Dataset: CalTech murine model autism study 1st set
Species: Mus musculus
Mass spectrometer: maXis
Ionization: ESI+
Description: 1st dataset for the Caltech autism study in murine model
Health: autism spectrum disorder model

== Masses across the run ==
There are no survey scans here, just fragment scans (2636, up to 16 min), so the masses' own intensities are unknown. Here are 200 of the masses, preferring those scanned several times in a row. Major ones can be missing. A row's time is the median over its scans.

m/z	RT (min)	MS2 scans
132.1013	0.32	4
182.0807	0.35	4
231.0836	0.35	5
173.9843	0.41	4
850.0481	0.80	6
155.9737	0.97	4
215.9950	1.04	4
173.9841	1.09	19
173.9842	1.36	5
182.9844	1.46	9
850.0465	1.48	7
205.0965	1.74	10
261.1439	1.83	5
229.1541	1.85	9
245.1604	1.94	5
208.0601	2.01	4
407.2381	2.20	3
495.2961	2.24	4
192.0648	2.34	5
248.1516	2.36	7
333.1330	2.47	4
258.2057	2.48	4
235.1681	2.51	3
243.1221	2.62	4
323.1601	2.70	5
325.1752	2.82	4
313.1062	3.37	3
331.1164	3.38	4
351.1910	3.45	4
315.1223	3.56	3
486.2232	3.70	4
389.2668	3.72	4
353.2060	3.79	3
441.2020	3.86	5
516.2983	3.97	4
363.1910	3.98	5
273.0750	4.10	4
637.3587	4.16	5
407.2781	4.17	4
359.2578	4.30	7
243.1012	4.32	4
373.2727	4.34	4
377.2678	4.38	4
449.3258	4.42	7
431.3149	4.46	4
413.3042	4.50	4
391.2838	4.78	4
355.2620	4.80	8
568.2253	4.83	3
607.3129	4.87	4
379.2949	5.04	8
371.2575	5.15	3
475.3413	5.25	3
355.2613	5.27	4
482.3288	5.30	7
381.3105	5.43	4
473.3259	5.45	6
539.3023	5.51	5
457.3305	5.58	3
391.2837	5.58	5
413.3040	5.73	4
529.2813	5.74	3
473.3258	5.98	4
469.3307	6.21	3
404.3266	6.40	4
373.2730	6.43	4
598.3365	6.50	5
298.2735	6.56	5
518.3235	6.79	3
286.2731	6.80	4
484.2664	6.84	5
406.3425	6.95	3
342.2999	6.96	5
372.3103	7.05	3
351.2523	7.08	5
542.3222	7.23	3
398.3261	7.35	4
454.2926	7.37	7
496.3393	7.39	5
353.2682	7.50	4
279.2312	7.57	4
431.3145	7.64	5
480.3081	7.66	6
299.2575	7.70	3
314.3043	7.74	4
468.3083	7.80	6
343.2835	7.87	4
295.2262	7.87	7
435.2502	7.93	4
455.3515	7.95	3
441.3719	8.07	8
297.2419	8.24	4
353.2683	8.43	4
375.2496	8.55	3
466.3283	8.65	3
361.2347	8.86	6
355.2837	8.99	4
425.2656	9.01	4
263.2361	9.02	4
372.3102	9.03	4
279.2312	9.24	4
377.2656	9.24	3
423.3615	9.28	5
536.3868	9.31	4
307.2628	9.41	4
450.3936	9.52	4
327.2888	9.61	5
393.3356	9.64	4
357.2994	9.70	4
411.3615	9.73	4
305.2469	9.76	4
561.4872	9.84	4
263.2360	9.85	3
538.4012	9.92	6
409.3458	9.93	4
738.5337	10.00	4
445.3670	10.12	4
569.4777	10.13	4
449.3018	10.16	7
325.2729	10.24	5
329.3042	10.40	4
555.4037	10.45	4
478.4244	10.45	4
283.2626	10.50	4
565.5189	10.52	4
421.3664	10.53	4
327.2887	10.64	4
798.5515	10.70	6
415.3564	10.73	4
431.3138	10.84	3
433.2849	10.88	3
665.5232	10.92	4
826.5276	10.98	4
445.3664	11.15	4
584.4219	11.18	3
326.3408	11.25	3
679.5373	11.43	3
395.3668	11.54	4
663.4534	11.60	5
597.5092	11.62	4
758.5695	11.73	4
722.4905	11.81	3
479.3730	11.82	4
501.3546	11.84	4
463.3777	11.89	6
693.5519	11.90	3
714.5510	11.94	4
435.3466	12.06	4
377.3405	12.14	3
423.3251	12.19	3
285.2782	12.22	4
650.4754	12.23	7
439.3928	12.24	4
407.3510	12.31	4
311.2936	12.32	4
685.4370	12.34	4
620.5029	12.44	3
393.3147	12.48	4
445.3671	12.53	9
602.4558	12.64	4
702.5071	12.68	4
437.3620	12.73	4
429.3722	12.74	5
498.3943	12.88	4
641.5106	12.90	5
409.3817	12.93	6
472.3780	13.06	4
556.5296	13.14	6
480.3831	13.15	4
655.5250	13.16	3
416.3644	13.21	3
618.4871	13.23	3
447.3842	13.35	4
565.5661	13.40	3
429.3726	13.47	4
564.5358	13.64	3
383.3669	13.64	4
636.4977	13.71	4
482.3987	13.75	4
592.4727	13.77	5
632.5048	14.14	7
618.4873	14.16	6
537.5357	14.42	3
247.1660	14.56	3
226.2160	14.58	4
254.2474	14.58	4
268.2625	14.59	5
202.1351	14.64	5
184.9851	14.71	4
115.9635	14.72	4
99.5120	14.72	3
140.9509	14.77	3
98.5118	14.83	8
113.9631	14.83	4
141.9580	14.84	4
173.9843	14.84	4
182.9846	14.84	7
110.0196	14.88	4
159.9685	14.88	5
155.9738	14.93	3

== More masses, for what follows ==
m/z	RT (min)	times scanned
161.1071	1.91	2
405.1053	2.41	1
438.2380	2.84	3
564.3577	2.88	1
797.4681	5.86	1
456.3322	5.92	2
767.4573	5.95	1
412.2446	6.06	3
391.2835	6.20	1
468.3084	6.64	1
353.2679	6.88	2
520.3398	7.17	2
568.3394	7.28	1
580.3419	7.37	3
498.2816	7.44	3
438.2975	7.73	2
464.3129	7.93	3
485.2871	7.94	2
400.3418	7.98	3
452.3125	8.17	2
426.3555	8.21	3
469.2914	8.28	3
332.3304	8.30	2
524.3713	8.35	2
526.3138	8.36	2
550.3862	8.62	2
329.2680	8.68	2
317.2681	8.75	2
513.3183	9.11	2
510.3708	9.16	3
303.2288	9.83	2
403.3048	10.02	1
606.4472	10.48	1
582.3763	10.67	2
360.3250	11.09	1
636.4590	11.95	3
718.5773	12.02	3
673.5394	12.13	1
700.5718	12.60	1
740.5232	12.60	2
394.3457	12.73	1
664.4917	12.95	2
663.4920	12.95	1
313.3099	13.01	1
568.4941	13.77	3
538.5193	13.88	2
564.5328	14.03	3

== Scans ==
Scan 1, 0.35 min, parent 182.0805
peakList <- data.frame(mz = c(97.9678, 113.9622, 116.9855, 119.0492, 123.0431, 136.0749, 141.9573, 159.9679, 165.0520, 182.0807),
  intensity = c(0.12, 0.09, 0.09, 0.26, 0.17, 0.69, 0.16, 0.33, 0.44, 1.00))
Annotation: [M+H]+ of C9H11NO3, probably Tyrosine, NC(Cc1ccc(O)cc1)C(=O)O.

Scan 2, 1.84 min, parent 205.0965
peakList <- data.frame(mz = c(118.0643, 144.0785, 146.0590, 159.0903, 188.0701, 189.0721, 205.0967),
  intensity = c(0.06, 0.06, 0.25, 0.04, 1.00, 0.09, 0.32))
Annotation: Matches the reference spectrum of Tryptophan. Formula C11H12N2O2, ion [M+H]+, structure NC(Cc1c[nH]c2ccccc12)C(=O)O. The spectrum does not separate it from O=C(O)CNCc1c[nH]c2ccccc12. Class: Organoheterocyclic compounds / Indoles and derivatives.
Fragment ions:
  205.0967 = C11H13N2O2+ (precursor)
  188.0701 = C11H10NO2+
  159.0903 = C10H11N2+
  146.0590 = C9H8NO+
  118.0643 = C8H8N+

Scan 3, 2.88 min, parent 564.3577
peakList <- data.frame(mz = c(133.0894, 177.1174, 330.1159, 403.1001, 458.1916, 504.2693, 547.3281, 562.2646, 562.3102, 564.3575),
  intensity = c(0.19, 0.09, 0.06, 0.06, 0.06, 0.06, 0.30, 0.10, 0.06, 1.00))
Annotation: [M+NH4]+ of C24H50O13, probably dodecaethylene glycol, OCCOCCOCCOCCOCCOCCOCCOCCOCCOCCOCCOCCO.

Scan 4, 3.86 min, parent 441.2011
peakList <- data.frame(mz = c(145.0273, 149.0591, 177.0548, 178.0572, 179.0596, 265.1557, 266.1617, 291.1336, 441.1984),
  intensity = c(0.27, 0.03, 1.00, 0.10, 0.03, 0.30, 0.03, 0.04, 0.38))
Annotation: C24H28N2O6, [M+H]+: Diferuloyl putrescine or an isomer (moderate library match). COc1cc(C=CC(=O)NCCCCNC(=O)C=Cc2ccc(O)c(OC)c2)ccc1O. Class: Benzenoids > Phenols.
Fragment ions:
  441.1984 = C24H29N2O6+ (precursor)
  291.1336 = C15H19N2O4+
  177.0548 = C10H9O3+
  149.0591 = C9H9O2+
  145.0273 = C9H5O2+

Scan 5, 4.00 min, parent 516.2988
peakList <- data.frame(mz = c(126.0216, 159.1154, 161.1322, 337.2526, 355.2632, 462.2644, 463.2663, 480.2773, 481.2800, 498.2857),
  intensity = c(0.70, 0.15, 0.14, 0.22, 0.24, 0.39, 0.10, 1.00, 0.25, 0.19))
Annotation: C26H45NO7S, [M+H]+: taurohyocholic acid or an isomer (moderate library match). CC(CCC(=O)NCCS(=O)(=O)O)C1CCC2C3C(O)C(O)C4CC(O)CCC4(C)C3CCC12C Could also be Taurocholic acid (CC(CCC(=O)NCCS(=O)(=O)O)C1CCC2C3C(O)CC4CC(O)CCC4(C)C3CC(O)C12C).
Fragment ions:
  480.2773 = C26H42NO5S+
  462.2644 = C26H40NO4S+
  355.2632 = C24H35O2+
  337.2526 = C24H33O+
  161.1322 = C12H17+
  159.1154 = C12H15+
  126.0216 = C2H8NO3S+

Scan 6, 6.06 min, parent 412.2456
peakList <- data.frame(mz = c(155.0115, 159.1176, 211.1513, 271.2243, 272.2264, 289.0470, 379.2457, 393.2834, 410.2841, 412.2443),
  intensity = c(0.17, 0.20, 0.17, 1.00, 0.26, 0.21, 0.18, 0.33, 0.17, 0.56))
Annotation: LPE 13:0, C18H38NO7P, [M+H]+; lysophosphatidylethanolamine by its class-specific fragments. Branching and the place of the chain on the backbone are not determined.

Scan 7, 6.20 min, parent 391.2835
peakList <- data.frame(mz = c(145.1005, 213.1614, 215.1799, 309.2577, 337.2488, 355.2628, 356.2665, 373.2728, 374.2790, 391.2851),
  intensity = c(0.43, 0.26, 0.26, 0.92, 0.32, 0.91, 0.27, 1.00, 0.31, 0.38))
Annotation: Formula C24H38O4, ion [M+H]+. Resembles 12-Ketolithocholic acid (CC(CCC(=O)O)C1CCC2C3CCC4CC(O)CCC4(C)C3CC(=O)C12C) but not peak for peak; possibly an isomer. Belongs to Lipids and lipid-like molecules / Steroids and steroid derivatives.
Fragment ions:
  391.2851 = C24H39O4+ (precursor)
  373.2728 = C24H37O3+
  355.2628 = C24H35O2+
  309.2577 = C23H33+
  145.1005 = C11H13+

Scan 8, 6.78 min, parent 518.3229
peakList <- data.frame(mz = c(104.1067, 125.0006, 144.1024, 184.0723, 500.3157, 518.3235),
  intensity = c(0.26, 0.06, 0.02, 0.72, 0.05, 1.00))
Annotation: Lipid: LPC 18:3 (C26H48NO7P, [M+H]+).
Fragment ions:
  518.3235 = C26H49NO7P+ (precursor)
  184.0723 = C5H15NO4P+
  104.1067 = C5H14NO+

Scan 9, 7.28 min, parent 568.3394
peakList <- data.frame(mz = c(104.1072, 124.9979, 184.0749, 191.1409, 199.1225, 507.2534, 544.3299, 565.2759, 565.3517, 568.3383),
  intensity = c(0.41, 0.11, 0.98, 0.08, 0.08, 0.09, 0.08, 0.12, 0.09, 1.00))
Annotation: Likely the lipid LPC 22:6 (C30H50NO7P, [M+H]+).
Fragment ions:
  568.3383 = C30H51NO7P+ (precursor)
  184.0749 = C12H10NO+
  104.1072 = C5H14NO+

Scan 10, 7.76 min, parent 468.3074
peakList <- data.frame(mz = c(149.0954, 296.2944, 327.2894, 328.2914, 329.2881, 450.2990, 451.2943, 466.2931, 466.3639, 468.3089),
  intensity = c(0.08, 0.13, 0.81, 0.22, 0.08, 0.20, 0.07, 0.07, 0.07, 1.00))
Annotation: [M+H]+ of LPE 17:0, C22H46NO7P (rule-based lipid annotation).
Fragment ions:
  468.3089 = C22H47NO7P+ (precursor)
  327.2894 = C20H39O3+
  296.2944 = C19H38NO+
  149.0954 = C10H13O+

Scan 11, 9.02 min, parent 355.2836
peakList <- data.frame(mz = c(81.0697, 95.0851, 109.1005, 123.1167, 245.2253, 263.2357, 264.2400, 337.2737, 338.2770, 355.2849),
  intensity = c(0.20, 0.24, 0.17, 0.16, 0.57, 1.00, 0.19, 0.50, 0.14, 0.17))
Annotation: MG 18:2, C21H38O4, [M+H]+ (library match). Belongs to monoacylglycerol.
Fragment ions:
  355.2849 = C21H39O4+ (precursor)
  337.2737 = C21H37O3+
  263.2357 = C18H31O+
  245.2253 = C18H29+
  123.1167 = C9H15+
  109.1005 = C8H13+
  95.0851 = C7H11+
  81.0697 = C6H9+

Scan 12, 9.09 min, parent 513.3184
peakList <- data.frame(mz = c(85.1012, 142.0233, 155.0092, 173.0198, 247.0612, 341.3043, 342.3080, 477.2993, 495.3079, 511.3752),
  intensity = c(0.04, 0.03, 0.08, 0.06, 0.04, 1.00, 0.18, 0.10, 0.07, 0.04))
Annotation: Likely the lipid LPG 18:0 (C24H49O9P, [M+H]+).
Fragment ions:
  495.3079 = C24H48O8P+
  341.3043 = C21H41O3+
  173.0198 = C3H10O6P+
  155.0092 = C3H8O5P+
  85.1012 = C6H13+

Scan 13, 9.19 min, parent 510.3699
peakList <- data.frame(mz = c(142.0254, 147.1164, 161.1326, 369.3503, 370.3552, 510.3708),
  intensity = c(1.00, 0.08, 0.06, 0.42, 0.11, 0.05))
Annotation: C29H52NO4P, [M+H]+: CC(C)CCCC(C)C1CCC2C3CC=C4CC(OP(=O)(O)OCCN)CCC4(C)C3CCC12C or an isomer (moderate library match).
Fragment ions:
  510.3708 = C29H53NO4P+ (precursor)
  369.3503 = C27H45+
  161.1326 = C12H17+
  147.1164 = C11H15+
  142.0254 = C2H9NO4P+

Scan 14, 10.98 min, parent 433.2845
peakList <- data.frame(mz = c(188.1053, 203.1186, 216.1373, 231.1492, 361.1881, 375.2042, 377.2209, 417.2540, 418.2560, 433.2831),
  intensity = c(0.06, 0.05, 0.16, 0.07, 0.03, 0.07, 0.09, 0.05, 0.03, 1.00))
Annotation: Tentatively CCOc1ccc2c(c1)C(C)=CC(C)(C)N2c1cc(OCC)cc2c1NC(C)(C)C=C2C (C28H36N2O2, [M+H]+). A better scan would help confirm this.
Fragment ions:
  433.2831 = C28H37N2O2+ (precursor)
  417.2540 = C27H33N2O2+
  377.2209 = C24H29N2O2+
  375.2042 = C24H27N2O2+
  231.1492 = C14H19N2O+
  216.1373 = C14H18NO+
Ranked candidates for C28H36N2O2 [M+H]+:
  CCOc1ccc2c(c1)C(C)=CC(C)(C)N2c1cc(OCC)cc2c1NC(C)(C)C=C2C (0.65)
  something else (0.35)

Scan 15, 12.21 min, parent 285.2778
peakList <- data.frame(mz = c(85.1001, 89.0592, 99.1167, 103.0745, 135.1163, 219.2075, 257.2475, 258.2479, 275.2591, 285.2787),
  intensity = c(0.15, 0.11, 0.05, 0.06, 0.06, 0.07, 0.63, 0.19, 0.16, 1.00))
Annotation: [M+H]+ of C18H36O2; a weak lead is ethyl hexadecanoate, CCCCCCCCCCCCCCCC(=O)OCC or something close to it.
Fragment ions:
  285.2787 = C18H37O2+ (precursor)
  257.2475 = C16H33O2+
  135.1163 = C10H15+
  103.0745 = C5H11O2+
  99.1167 = C7H15+
  85.1001 = C6H13+

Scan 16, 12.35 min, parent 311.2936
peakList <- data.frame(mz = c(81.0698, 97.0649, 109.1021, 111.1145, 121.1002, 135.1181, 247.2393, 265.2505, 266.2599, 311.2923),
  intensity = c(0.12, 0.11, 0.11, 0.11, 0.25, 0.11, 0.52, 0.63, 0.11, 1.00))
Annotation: Lipid FA 18:1 ethyl ester (C20H38O2, [M+H]+); chains and positions are not fixed.

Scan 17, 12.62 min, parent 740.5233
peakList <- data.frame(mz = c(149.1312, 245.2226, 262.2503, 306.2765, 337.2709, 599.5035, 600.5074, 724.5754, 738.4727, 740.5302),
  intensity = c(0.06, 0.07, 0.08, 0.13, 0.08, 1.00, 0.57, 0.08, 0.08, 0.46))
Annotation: Fragments are those of a phosphatidylethanolamine. Mass fits PE 36:4, C41H74NO8P, as [M+H]+.
Fragment ions:
  600.5074 = C35H71NO4P+
  599.5035 = C39H67O4+
  149.1312 = C11H17+

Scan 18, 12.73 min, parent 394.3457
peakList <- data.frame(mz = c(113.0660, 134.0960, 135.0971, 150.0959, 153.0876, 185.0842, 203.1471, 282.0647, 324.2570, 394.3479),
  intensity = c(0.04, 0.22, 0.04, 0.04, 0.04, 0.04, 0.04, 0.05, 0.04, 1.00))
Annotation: [M+H]+ of C28H43N, probably DODPA, CC(C)(C)CC(C)(C)c1ccc(Nc2ccc(C(C)(C)CC(C)(C)C)cc2)cc1.

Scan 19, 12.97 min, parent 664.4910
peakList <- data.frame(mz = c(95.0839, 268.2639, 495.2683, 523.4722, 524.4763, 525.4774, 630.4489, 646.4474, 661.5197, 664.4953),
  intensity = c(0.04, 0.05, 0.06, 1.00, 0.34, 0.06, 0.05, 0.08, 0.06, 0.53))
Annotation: PE 30:0, C35H70NO8P, [M+H]+; phosphatidylethanolamine by its class-specific fragments.
Fragment ions:
  664.4953 = C35H71NO8P+ (precursor)
  630.4489 = C34H65NO7P+
  523.4722 = C33H63O4+
  268.2639 = C17H34NO+

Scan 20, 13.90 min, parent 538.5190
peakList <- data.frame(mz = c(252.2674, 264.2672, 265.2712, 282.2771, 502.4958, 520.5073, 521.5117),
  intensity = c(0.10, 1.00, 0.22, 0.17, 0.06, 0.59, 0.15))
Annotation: ceramide; Cer 18:1;O2/16:0; C34H67NO3; [M+H]+.
Fragment ions:
  520.5073 = C34H66NO2+
  502.4958 = C34H64NO+
  282.2771 = C18H36NO+
  264.2672 = C18H34N+
  252.2674 = C17H34N+

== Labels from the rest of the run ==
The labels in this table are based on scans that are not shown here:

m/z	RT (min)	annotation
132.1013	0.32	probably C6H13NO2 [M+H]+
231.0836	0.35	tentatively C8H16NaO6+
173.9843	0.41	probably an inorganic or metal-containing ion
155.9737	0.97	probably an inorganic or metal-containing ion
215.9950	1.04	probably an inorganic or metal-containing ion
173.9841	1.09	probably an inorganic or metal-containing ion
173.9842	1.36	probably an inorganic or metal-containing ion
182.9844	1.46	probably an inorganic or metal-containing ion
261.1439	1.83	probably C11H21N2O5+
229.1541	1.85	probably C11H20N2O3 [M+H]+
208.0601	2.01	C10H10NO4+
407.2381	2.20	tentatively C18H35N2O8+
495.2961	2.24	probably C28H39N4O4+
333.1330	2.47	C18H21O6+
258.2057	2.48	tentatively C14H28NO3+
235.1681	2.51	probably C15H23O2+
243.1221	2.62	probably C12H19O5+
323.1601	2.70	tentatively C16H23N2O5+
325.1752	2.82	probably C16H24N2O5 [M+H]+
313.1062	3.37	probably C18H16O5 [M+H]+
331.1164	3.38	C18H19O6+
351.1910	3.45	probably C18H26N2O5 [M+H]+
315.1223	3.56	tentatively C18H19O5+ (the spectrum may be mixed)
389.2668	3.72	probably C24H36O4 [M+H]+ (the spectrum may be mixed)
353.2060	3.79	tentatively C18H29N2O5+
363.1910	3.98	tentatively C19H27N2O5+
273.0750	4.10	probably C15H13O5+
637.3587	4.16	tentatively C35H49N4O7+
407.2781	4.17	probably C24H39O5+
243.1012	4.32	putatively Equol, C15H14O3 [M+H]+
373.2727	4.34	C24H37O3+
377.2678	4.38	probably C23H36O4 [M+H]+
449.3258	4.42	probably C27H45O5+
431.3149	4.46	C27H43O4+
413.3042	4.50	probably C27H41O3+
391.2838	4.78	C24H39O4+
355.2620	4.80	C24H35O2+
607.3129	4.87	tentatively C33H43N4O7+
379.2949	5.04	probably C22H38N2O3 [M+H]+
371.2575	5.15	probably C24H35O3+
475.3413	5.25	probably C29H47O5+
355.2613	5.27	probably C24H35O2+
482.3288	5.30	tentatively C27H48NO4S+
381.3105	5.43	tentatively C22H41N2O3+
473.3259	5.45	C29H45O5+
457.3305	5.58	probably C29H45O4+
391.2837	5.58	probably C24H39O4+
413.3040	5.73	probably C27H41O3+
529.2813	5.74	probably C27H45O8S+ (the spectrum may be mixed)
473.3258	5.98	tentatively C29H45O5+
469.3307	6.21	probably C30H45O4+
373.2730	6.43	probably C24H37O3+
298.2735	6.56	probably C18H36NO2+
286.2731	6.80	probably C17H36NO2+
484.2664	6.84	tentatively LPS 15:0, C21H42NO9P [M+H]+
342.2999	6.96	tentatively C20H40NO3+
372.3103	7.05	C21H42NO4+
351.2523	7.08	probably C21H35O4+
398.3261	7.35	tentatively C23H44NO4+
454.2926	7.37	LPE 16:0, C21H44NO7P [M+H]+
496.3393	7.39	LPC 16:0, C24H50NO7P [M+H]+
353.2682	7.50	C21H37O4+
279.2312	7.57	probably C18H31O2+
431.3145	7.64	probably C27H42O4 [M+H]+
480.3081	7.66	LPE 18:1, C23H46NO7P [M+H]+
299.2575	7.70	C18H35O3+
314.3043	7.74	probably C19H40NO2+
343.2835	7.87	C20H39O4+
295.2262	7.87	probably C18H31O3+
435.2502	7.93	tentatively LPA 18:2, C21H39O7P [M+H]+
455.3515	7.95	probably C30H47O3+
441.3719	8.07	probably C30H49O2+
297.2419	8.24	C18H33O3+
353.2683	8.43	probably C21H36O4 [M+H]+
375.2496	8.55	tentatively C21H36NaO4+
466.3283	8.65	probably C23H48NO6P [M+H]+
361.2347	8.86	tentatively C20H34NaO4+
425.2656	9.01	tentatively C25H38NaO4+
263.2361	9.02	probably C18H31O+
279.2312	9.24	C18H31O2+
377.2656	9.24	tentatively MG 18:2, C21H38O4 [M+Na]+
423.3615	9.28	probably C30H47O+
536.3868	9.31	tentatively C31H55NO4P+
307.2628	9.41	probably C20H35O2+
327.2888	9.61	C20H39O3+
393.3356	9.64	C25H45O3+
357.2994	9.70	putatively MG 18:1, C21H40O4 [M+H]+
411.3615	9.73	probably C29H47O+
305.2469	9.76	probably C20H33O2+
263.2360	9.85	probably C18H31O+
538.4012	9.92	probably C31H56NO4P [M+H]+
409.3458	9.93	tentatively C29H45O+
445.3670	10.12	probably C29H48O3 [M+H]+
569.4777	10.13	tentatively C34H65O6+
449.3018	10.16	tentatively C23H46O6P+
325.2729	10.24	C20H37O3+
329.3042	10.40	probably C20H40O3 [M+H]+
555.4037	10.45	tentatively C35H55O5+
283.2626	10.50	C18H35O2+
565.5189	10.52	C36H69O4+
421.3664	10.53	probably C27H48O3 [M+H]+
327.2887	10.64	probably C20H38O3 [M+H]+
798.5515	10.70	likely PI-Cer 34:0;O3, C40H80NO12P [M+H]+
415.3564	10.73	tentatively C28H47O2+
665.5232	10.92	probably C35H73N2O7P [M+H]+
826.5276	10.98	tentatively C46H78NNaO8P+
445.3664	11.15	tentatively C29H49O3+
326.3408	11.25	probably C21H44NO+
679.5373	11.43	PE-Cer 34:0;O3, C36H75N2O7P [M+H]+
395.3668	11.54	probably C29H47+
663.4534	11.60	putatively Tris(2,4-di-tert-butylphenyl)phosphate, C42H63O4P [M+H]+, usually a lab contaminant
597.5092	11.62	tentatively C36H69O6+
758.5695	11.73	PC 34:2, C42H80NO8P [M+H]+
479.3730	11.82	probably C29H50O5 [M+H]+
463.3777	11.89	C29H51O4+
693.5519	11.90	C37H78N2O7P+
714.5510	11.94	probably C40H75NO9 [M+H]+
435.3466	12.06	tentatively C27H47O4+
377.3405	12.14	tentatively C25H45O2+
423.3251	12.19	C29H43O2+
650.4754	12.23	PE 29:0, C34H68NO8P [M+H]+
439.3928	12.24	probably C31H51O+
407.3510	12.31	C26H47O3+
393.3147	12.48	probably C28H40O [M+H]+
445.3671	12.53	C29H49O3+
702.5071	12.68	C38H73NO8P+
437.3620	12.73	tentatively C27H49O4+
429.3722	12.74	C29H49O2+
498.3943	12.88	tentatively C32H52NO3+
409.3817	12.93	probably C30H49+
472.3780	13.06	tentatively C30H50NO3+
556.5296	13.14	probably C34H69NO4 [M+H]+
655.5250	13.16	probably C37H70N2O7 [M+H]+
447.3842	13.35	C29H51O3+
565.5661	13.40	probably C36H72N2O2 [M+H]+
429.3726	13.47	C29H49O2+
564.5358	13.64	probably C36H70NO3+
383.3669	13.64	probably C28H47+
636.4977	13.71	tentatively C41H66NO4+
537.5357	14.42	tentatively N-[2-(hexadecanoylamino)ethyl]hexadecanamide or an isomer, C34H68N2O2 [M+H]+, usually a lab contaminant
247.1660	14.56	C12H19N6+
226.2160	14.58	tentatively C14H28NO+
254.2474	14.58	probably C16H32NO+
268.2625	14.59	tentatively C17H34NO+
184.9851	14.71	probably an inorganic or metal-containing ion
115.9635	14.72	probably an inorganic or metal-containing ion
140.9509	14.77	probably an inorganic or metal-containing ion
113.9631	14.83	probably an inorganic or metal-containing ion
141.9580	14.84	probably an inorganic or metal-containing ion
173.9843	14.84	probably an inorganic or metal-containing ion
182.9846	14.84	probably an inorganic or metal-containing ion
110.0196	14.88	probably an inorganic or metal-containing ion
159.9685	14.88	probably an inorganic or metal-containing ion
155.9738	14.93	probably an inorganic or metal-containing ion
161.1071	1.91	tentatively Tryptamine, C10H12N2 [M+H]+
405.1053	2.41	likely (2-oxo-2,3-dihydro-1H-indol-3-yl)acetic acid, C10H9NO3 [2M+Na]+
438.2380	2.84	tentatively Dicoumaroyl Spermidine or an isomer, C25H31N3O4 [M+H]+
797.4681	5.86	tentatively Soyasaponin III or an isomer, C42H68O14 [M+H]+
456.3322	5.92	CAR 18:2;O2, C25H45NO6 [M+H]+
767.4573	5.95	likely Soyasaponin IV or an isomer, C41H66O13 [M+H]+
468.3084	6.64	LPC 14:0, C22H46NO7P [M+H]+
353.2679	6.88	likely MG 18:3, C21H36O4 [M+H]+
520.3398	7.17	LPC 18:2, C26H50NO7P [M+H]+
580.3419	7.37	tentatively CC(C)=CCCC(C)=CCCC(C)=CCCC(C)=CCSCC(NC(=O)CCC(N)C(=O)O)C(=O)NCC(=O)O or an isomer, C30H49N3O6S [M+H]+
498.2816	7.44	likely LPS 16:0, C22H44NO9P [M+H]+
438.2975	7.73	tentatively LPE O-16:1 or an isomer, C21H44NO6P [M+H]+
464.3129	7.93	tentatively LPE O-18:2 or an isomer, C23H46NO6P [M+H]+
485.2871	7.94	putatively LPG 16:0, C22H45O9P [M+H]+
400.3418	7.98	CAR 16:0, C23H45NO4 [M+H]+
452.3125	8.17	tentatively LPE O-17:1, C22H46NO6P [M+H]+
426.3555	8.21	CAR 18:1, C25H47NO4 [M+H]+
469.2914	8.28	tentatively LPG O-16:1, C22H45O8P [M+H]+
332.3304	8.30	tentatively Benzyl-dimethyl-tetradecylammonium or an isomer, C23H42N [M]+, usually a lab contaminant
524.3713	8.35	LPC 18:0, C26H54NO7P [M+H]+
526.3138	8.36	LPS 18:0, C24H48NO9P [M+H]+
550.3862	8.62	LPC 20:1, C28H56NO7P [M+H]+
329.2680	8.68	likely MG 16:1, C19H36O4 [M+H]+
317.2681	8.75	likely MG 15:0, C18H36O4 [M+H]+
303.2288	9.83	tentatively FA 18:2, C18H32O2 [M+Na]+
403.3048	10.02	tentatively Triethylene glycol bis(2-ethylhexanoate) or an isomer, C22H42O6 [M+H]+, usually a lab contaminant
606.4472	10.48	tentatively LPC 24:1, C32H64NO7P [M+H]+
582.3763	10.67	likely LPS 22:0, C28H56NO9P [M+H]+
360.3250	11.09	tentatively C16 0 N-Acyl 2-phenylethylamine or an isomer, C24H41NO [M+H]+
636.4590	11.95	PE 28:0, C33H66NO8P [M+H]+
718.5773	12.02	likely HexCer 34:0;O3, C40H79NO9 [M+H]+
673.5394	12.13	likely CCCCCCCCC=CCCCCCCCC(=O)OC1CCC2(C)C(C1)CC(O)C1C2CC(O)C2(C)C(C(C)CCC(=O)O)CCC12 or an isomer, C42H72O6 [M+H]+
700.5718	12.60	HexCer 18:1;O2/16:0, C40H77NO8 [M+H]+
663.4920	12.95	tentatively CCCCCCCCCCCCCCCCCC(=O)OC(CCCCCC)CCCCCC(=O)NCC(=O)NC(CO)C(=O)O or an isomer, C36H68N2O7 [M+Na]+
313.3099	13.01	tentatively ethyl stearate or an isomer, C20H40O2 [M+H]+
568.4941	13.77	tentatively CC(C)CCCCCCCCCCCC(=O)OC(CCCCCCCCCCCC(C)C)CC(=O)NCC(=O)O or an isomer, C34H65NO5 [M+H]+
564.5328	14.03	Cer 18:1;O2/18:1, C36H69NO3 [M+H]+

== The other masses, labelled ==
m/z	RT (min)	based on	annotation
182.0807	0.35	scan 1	likely Tyrosine, C9H11NO3 [M+H]+
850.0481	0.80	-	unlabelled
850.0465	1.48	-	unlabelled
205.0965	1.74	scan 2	putatively Tryptophan or an isomer, C11H12N2O2 [M+H]+
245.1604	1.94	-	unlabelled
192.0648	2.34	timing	probably [M+H]+ of the molecule that gives 405.1053 (likely (2-oxo-2,3-dihydro-1H-indol-3-yl)acetic acid)
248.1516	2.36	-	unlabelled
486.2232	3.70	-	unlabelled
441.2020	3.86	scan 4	tentatively Diferuloyl putrescine or an isomer, C24H28N2O6 [M+H]+
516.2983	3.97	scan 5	tentatively taurohyocholic acid or an isomer, C26H45NO7S [M+H]+
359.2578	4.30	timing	probably [M+H-H2O]+ of the molecule that gives 377.2678 (C23H36O4)
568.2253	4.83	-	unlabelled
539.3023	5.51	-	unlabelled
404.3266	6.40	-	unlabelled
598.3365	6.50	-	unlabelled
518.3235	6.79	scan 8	LPC 18:3, C26H48NO7P [M+H]+
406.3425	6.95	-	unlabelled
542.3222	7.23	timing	probably [M+Na]+ of the molecule that gives 520.3398 (LPC 18:2)
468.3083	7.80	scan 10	LPE 17:0, C22H46NO7P [M+H]+
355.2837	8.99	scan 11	putatively MG 18:2, C21H38O4 [M+H]+
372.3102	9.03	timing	probably [M+NH4]+ of the molecule that gives 355.2837 (putatively MG 18:2)
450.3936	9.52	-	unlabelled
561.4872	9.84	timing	probably [2M+H]+ of the molecule that gives 303.2288 (tentatively FA 18:2)
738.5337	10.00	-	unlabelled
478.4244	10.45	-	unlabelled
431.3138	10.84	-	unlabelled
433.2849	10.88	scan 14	tentatively CCOc1ccc2c(c1)C(C)=CC(C)(C)N2c1cc(OCC)cc2c1NC(C)(C)C=C2C, C28H36N2O2 [M+H]+, usually a lab contaminant
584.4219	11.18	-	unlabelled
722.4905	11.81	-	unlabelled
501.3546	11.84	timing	probably [M+Na]+ of the molecule that gives 479.3730 (C29H50O5)
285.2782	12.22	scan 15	tentatively ethyl hexadecanoate or an isomer, C18H36O2 [M+H]+
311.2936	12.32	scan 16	likely FA 18:1 ethyl ester, C20H38O2 [M+H]+
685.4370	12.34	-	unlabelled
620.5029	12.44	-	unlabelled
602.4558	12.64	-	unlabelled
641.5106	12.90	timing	probably [M+H]+ of the molecule that gives 663.4920 (C36H68N2O7)
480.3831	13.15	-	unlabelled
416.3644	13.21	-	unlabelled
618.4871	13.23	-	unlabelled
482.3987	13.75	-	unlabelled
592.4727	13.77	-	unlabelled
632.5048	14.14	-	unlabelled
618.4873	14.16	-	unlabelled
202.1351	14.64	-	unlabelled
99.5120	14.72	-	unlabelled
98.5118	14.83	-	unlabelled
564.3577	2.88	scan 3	likely dodecaethylene glycol, C24H50O13 [M+NH4]+, usually a lab contaminant
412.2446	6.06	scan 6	LPE 13:0, C18H38NO7P [M+H]+
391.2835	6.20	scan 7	tentatively 12-Ketolithocholic acid or an isomer, C24H38O4 [M+H]+
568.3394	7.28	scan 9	likely LPC 22:6, C30H50NO7P [M+H]+
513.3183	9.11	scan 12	likely LPG 18:0, C24H49O9P [M+H]+
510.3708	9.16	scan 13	tentatively CC(C)CCCC(C)C1CCC2C3CC=C4CC(OP(=O)(O)OCCN)CCC4(C)C3CCC12C or an isomer, C29H52NO4P [M+H]+
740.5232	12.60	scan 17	PE 36:4, C41H74NO8P [M+H]+
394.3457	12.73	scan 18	likely DODPA, C28H43N [M+H]+, usually a lab contaminant
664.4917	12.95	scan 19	PE 30:0, C35H70NO8P [M+H]+
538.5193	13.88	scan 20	Cer 18:1;O2/16:0, C34H67NO3 [M+H]+

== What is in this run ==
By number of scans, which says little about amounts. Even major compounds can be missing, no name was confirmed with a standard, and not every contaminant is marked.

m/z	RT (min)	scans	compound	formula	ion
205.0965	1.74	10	putatively Tryptophan or an isomer	C11H12N2O2	[M+H]+
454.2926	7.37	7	LPE 16:0	C21H44NO7P	[M+H]+
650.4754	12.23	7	PE 29:0	C34H68NO8P	[M+H]+
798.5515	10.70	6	likely PI-Cer 34:0;O3	C40H80NO12P	[M+H]+
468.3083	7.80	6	LPE 17:0	C22H46NO7P	[M+H]+
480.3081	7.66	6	LPE 18:1	C23H46NO7P	[M+H]+
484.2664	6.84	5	tentatively LPS 15:0	C21H42NO9P	[M+H]+
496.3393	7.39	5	LPC 16:0	C24H50NO7P	[M+H]+
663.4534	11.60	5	putatively Tris(2,4-di-tert-butylphenyl)phosphate, usually a lab contaminant	C42H63O4P	[M+H]+
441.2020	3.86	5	tentatively Diferuloyl putrescine or an isomer	C24H28N2O6	[M+H]+
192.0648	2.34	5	likely (2-oxo-2,3-dihydro-1H-indol-3-yl)acetic acid	C10H9NO3	probably [M+H]+
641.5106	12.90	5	tentatively CCCCCCCCCCCCCCCCCC(=O)OC(CCCCCC)CCCCCC(=O)NCC(=O)NC(CO)C(=O)O or an isomer	C36H68N2O7	probably [M+H]+
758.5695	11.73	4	PC 34:2	C42H80NO8P	[M+H]+
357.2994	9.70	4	putatively MG 18:1	C21H40O4	[M+H]+
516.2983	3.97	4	tentatively taurohyocholic acid or an isomer	C26H45NO7S	[M+H]+
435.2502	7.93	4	tentatively LPA 18:2	C21H39O7P	[M+H]+
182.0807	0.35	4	likely Tyrosine	C9H11NO3	[M+H]+
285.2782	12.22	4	tentatively ethyl hexadecanoate or an isomer	C18H36O2	[M+H]+
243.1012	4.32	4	putatively Equol	C15H14O3	[M+H]+
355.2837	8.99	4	putatively MG 18:2	C21H38O4	[M+H]+
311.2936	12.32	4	likely FA 18:1 ethyl ester	C20H38O2	[M+H]+
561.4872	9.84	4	tentatively FA 18:2	C18H32O2	probably [2M+H]+
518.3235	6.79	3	LPC 18:3	C26H48NO7P	[M+H]+
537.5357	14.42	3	tentatively N-[2-(hexadecanoylamino)ethyl]hexadecanamide or an isomer, usually a lab contaminant	C34H68N2O2	[M+H]+
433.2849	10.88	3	tentatively CCOc1ccc2c(c1)C(C)=CC(C)(C)N2c1cc(OCC)cc2c1NC(C)(C)C=C2C, usually a lab contaminant	C28H36N2O2	[M+H]+
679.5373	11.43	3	PE-Cer 34:0;O3	C36H75N2O7P	[M+H]+
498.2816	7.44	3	likely LPS 16:0	C22H44NO9P	[M+H]+
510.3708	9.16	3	tentatively CC(C)CCCC(C)C1CCC2C3CC=C4CC(OP(=O)(O)OCCN)CCC4(C)C3CCC12C or an isomer	C29H52NO4P	[M+H]+
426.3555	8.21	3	CAR 18:1	C25H47NO4	[M+H]+
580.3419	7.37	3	tentatively CC(C)=CCCC(C)=CCCC(C)=CCCC(C)=CCSCC(NC(=O)CCC(N)C(=O)O)C(=O)NCC(=O)O or an isomer	C30H49N3O6S	[M+H]+
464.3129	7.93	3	tentatively LPE O-18:2 or an isomer	C23H46NO6P	[M+H]+
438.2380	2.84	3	tentatively Dicoumaroyl Spermidine or an isomer	C25H31N3O4	[M+H]+
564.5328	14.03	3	Cer 18:1;O2/18:1	C36H69NO3	[M+H]+
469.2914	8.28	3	tentatively LPG O-16:1	C22H45O8P	[M+H]+
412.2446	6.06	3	LPE 13:0	C18H38NO7P	[M+H]+
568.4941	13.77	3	tentatively CC(C)CCCCCCCCCCCC(=O)OC(CCCCCCCCCCCC(C)C)CC(=O)NCC(=O)O or an isomer	C34H65NO5	[M+H]+
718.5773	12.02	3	likely HexCer 34:0;O3	C40H79NO9	[M+H]+
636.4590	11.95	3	PE 28:0	C33H66NO8P	[M+H]+
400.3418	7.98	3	CAR 16:0	C23H45NO4	[M+H]+
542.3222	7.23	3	LPC 18:2	C26H50NO7P	probably [M+Na]+
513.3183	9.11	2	likely LPG 18:0	C24H49O9P	[M+H]+
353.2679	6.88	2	likely MG 18:3	C21H36O4	[M+H]+
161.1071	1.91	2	tentatively Tryptamine	C10H12N2	[M+H]+
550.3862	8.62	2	LPC 20:1	C28H56NO7P	[M+H]+
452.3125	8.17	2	tentatively LPE O-17:1	C22H46NO6P	[M+H]+
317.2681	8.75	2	likely MG 15:0	C18H36O4	[M+H]+
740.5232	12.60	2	PE 36:4	C41H74NO8P	[M+H]+
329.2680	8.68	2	likely MG 16:1	C19H36O4	[M+H]+
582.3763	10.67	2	likely LPS 22:0	C28H56NO9P	[M+H]+
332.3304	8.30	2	tentatively Benzyl-dimethyl-tetradecylammonium or an isomer, usually a lab contaminant	C23H42N	[M]+
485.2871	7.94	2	putatively LPG 16:0	C22H45O9P	[M+H]+
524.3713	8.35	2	LPC 18:0	C26H54NO7P	[M+H]+
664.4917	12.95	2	PE 30:0	C35H70NO8P	[M+H]+
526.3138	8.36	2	LPS 18:0	C24H48NO9P	[M+H]+
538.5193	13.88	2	Cer 18:1;O2/16:0	C34H67NO3	[M+H]+
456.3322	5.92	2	CAR 18:2;O2	C25H45NO6	[M+H]+
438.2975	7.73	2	tentatively LPE O-16:1 or an isomer	C21H44NO6P	[M+H]+
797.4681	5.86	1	tentatively Soyasaponin III or an isomer	C42H68O14	[M+H]+
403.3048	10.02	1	tentatively Triethylene glycol bis(2-ethylhexanoate) or an isomer, usually a lab contaminant	C22H42O6	[M+H]+
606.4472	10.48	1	tentatively LPC 24:1	C32H64NO7P	[M+H]+
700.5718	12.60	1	HexCer 18:1;O2/16:0	C40H77NO8	[M+H]+
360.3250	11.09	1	tentatively C16 0 N-Acyl 2-phenylethylamine or an isomer	C24H41NO	[M+H]+
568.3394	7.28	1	likely LPC 22:6	C30H50NO7P	[M+H]+
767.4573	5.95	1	likely Soyasaponin IV or an isomer	C41H66O13	[M+H]+
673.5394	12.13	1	likely CCCCCCCCC=CCCCCCCCC(=O)OC1CCC2(C)C(C1)CC(O)C1C2CC(O)C2(C)C(C(C)CCC(=O)O)CCC12 or an isomer	C42H72O6	[M+H]+
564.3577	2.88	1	likely dodecaethylene glycol, usually a lab contaminant	C24H50O13	[M+NH4]+
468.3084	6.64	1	LPC 14:0	C22H46NO7P	[M+H]+
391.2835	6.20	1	tentatively 12-Ketolithocholic acid or an isomer	C24H38O4	[M+H]+
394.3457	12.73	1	likely DODPA, usually a lab contaminant	C28H43N	[M+H]+
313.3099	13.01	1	tentatively ethyl stearate or an isomer	C20H40O2	[M+H]+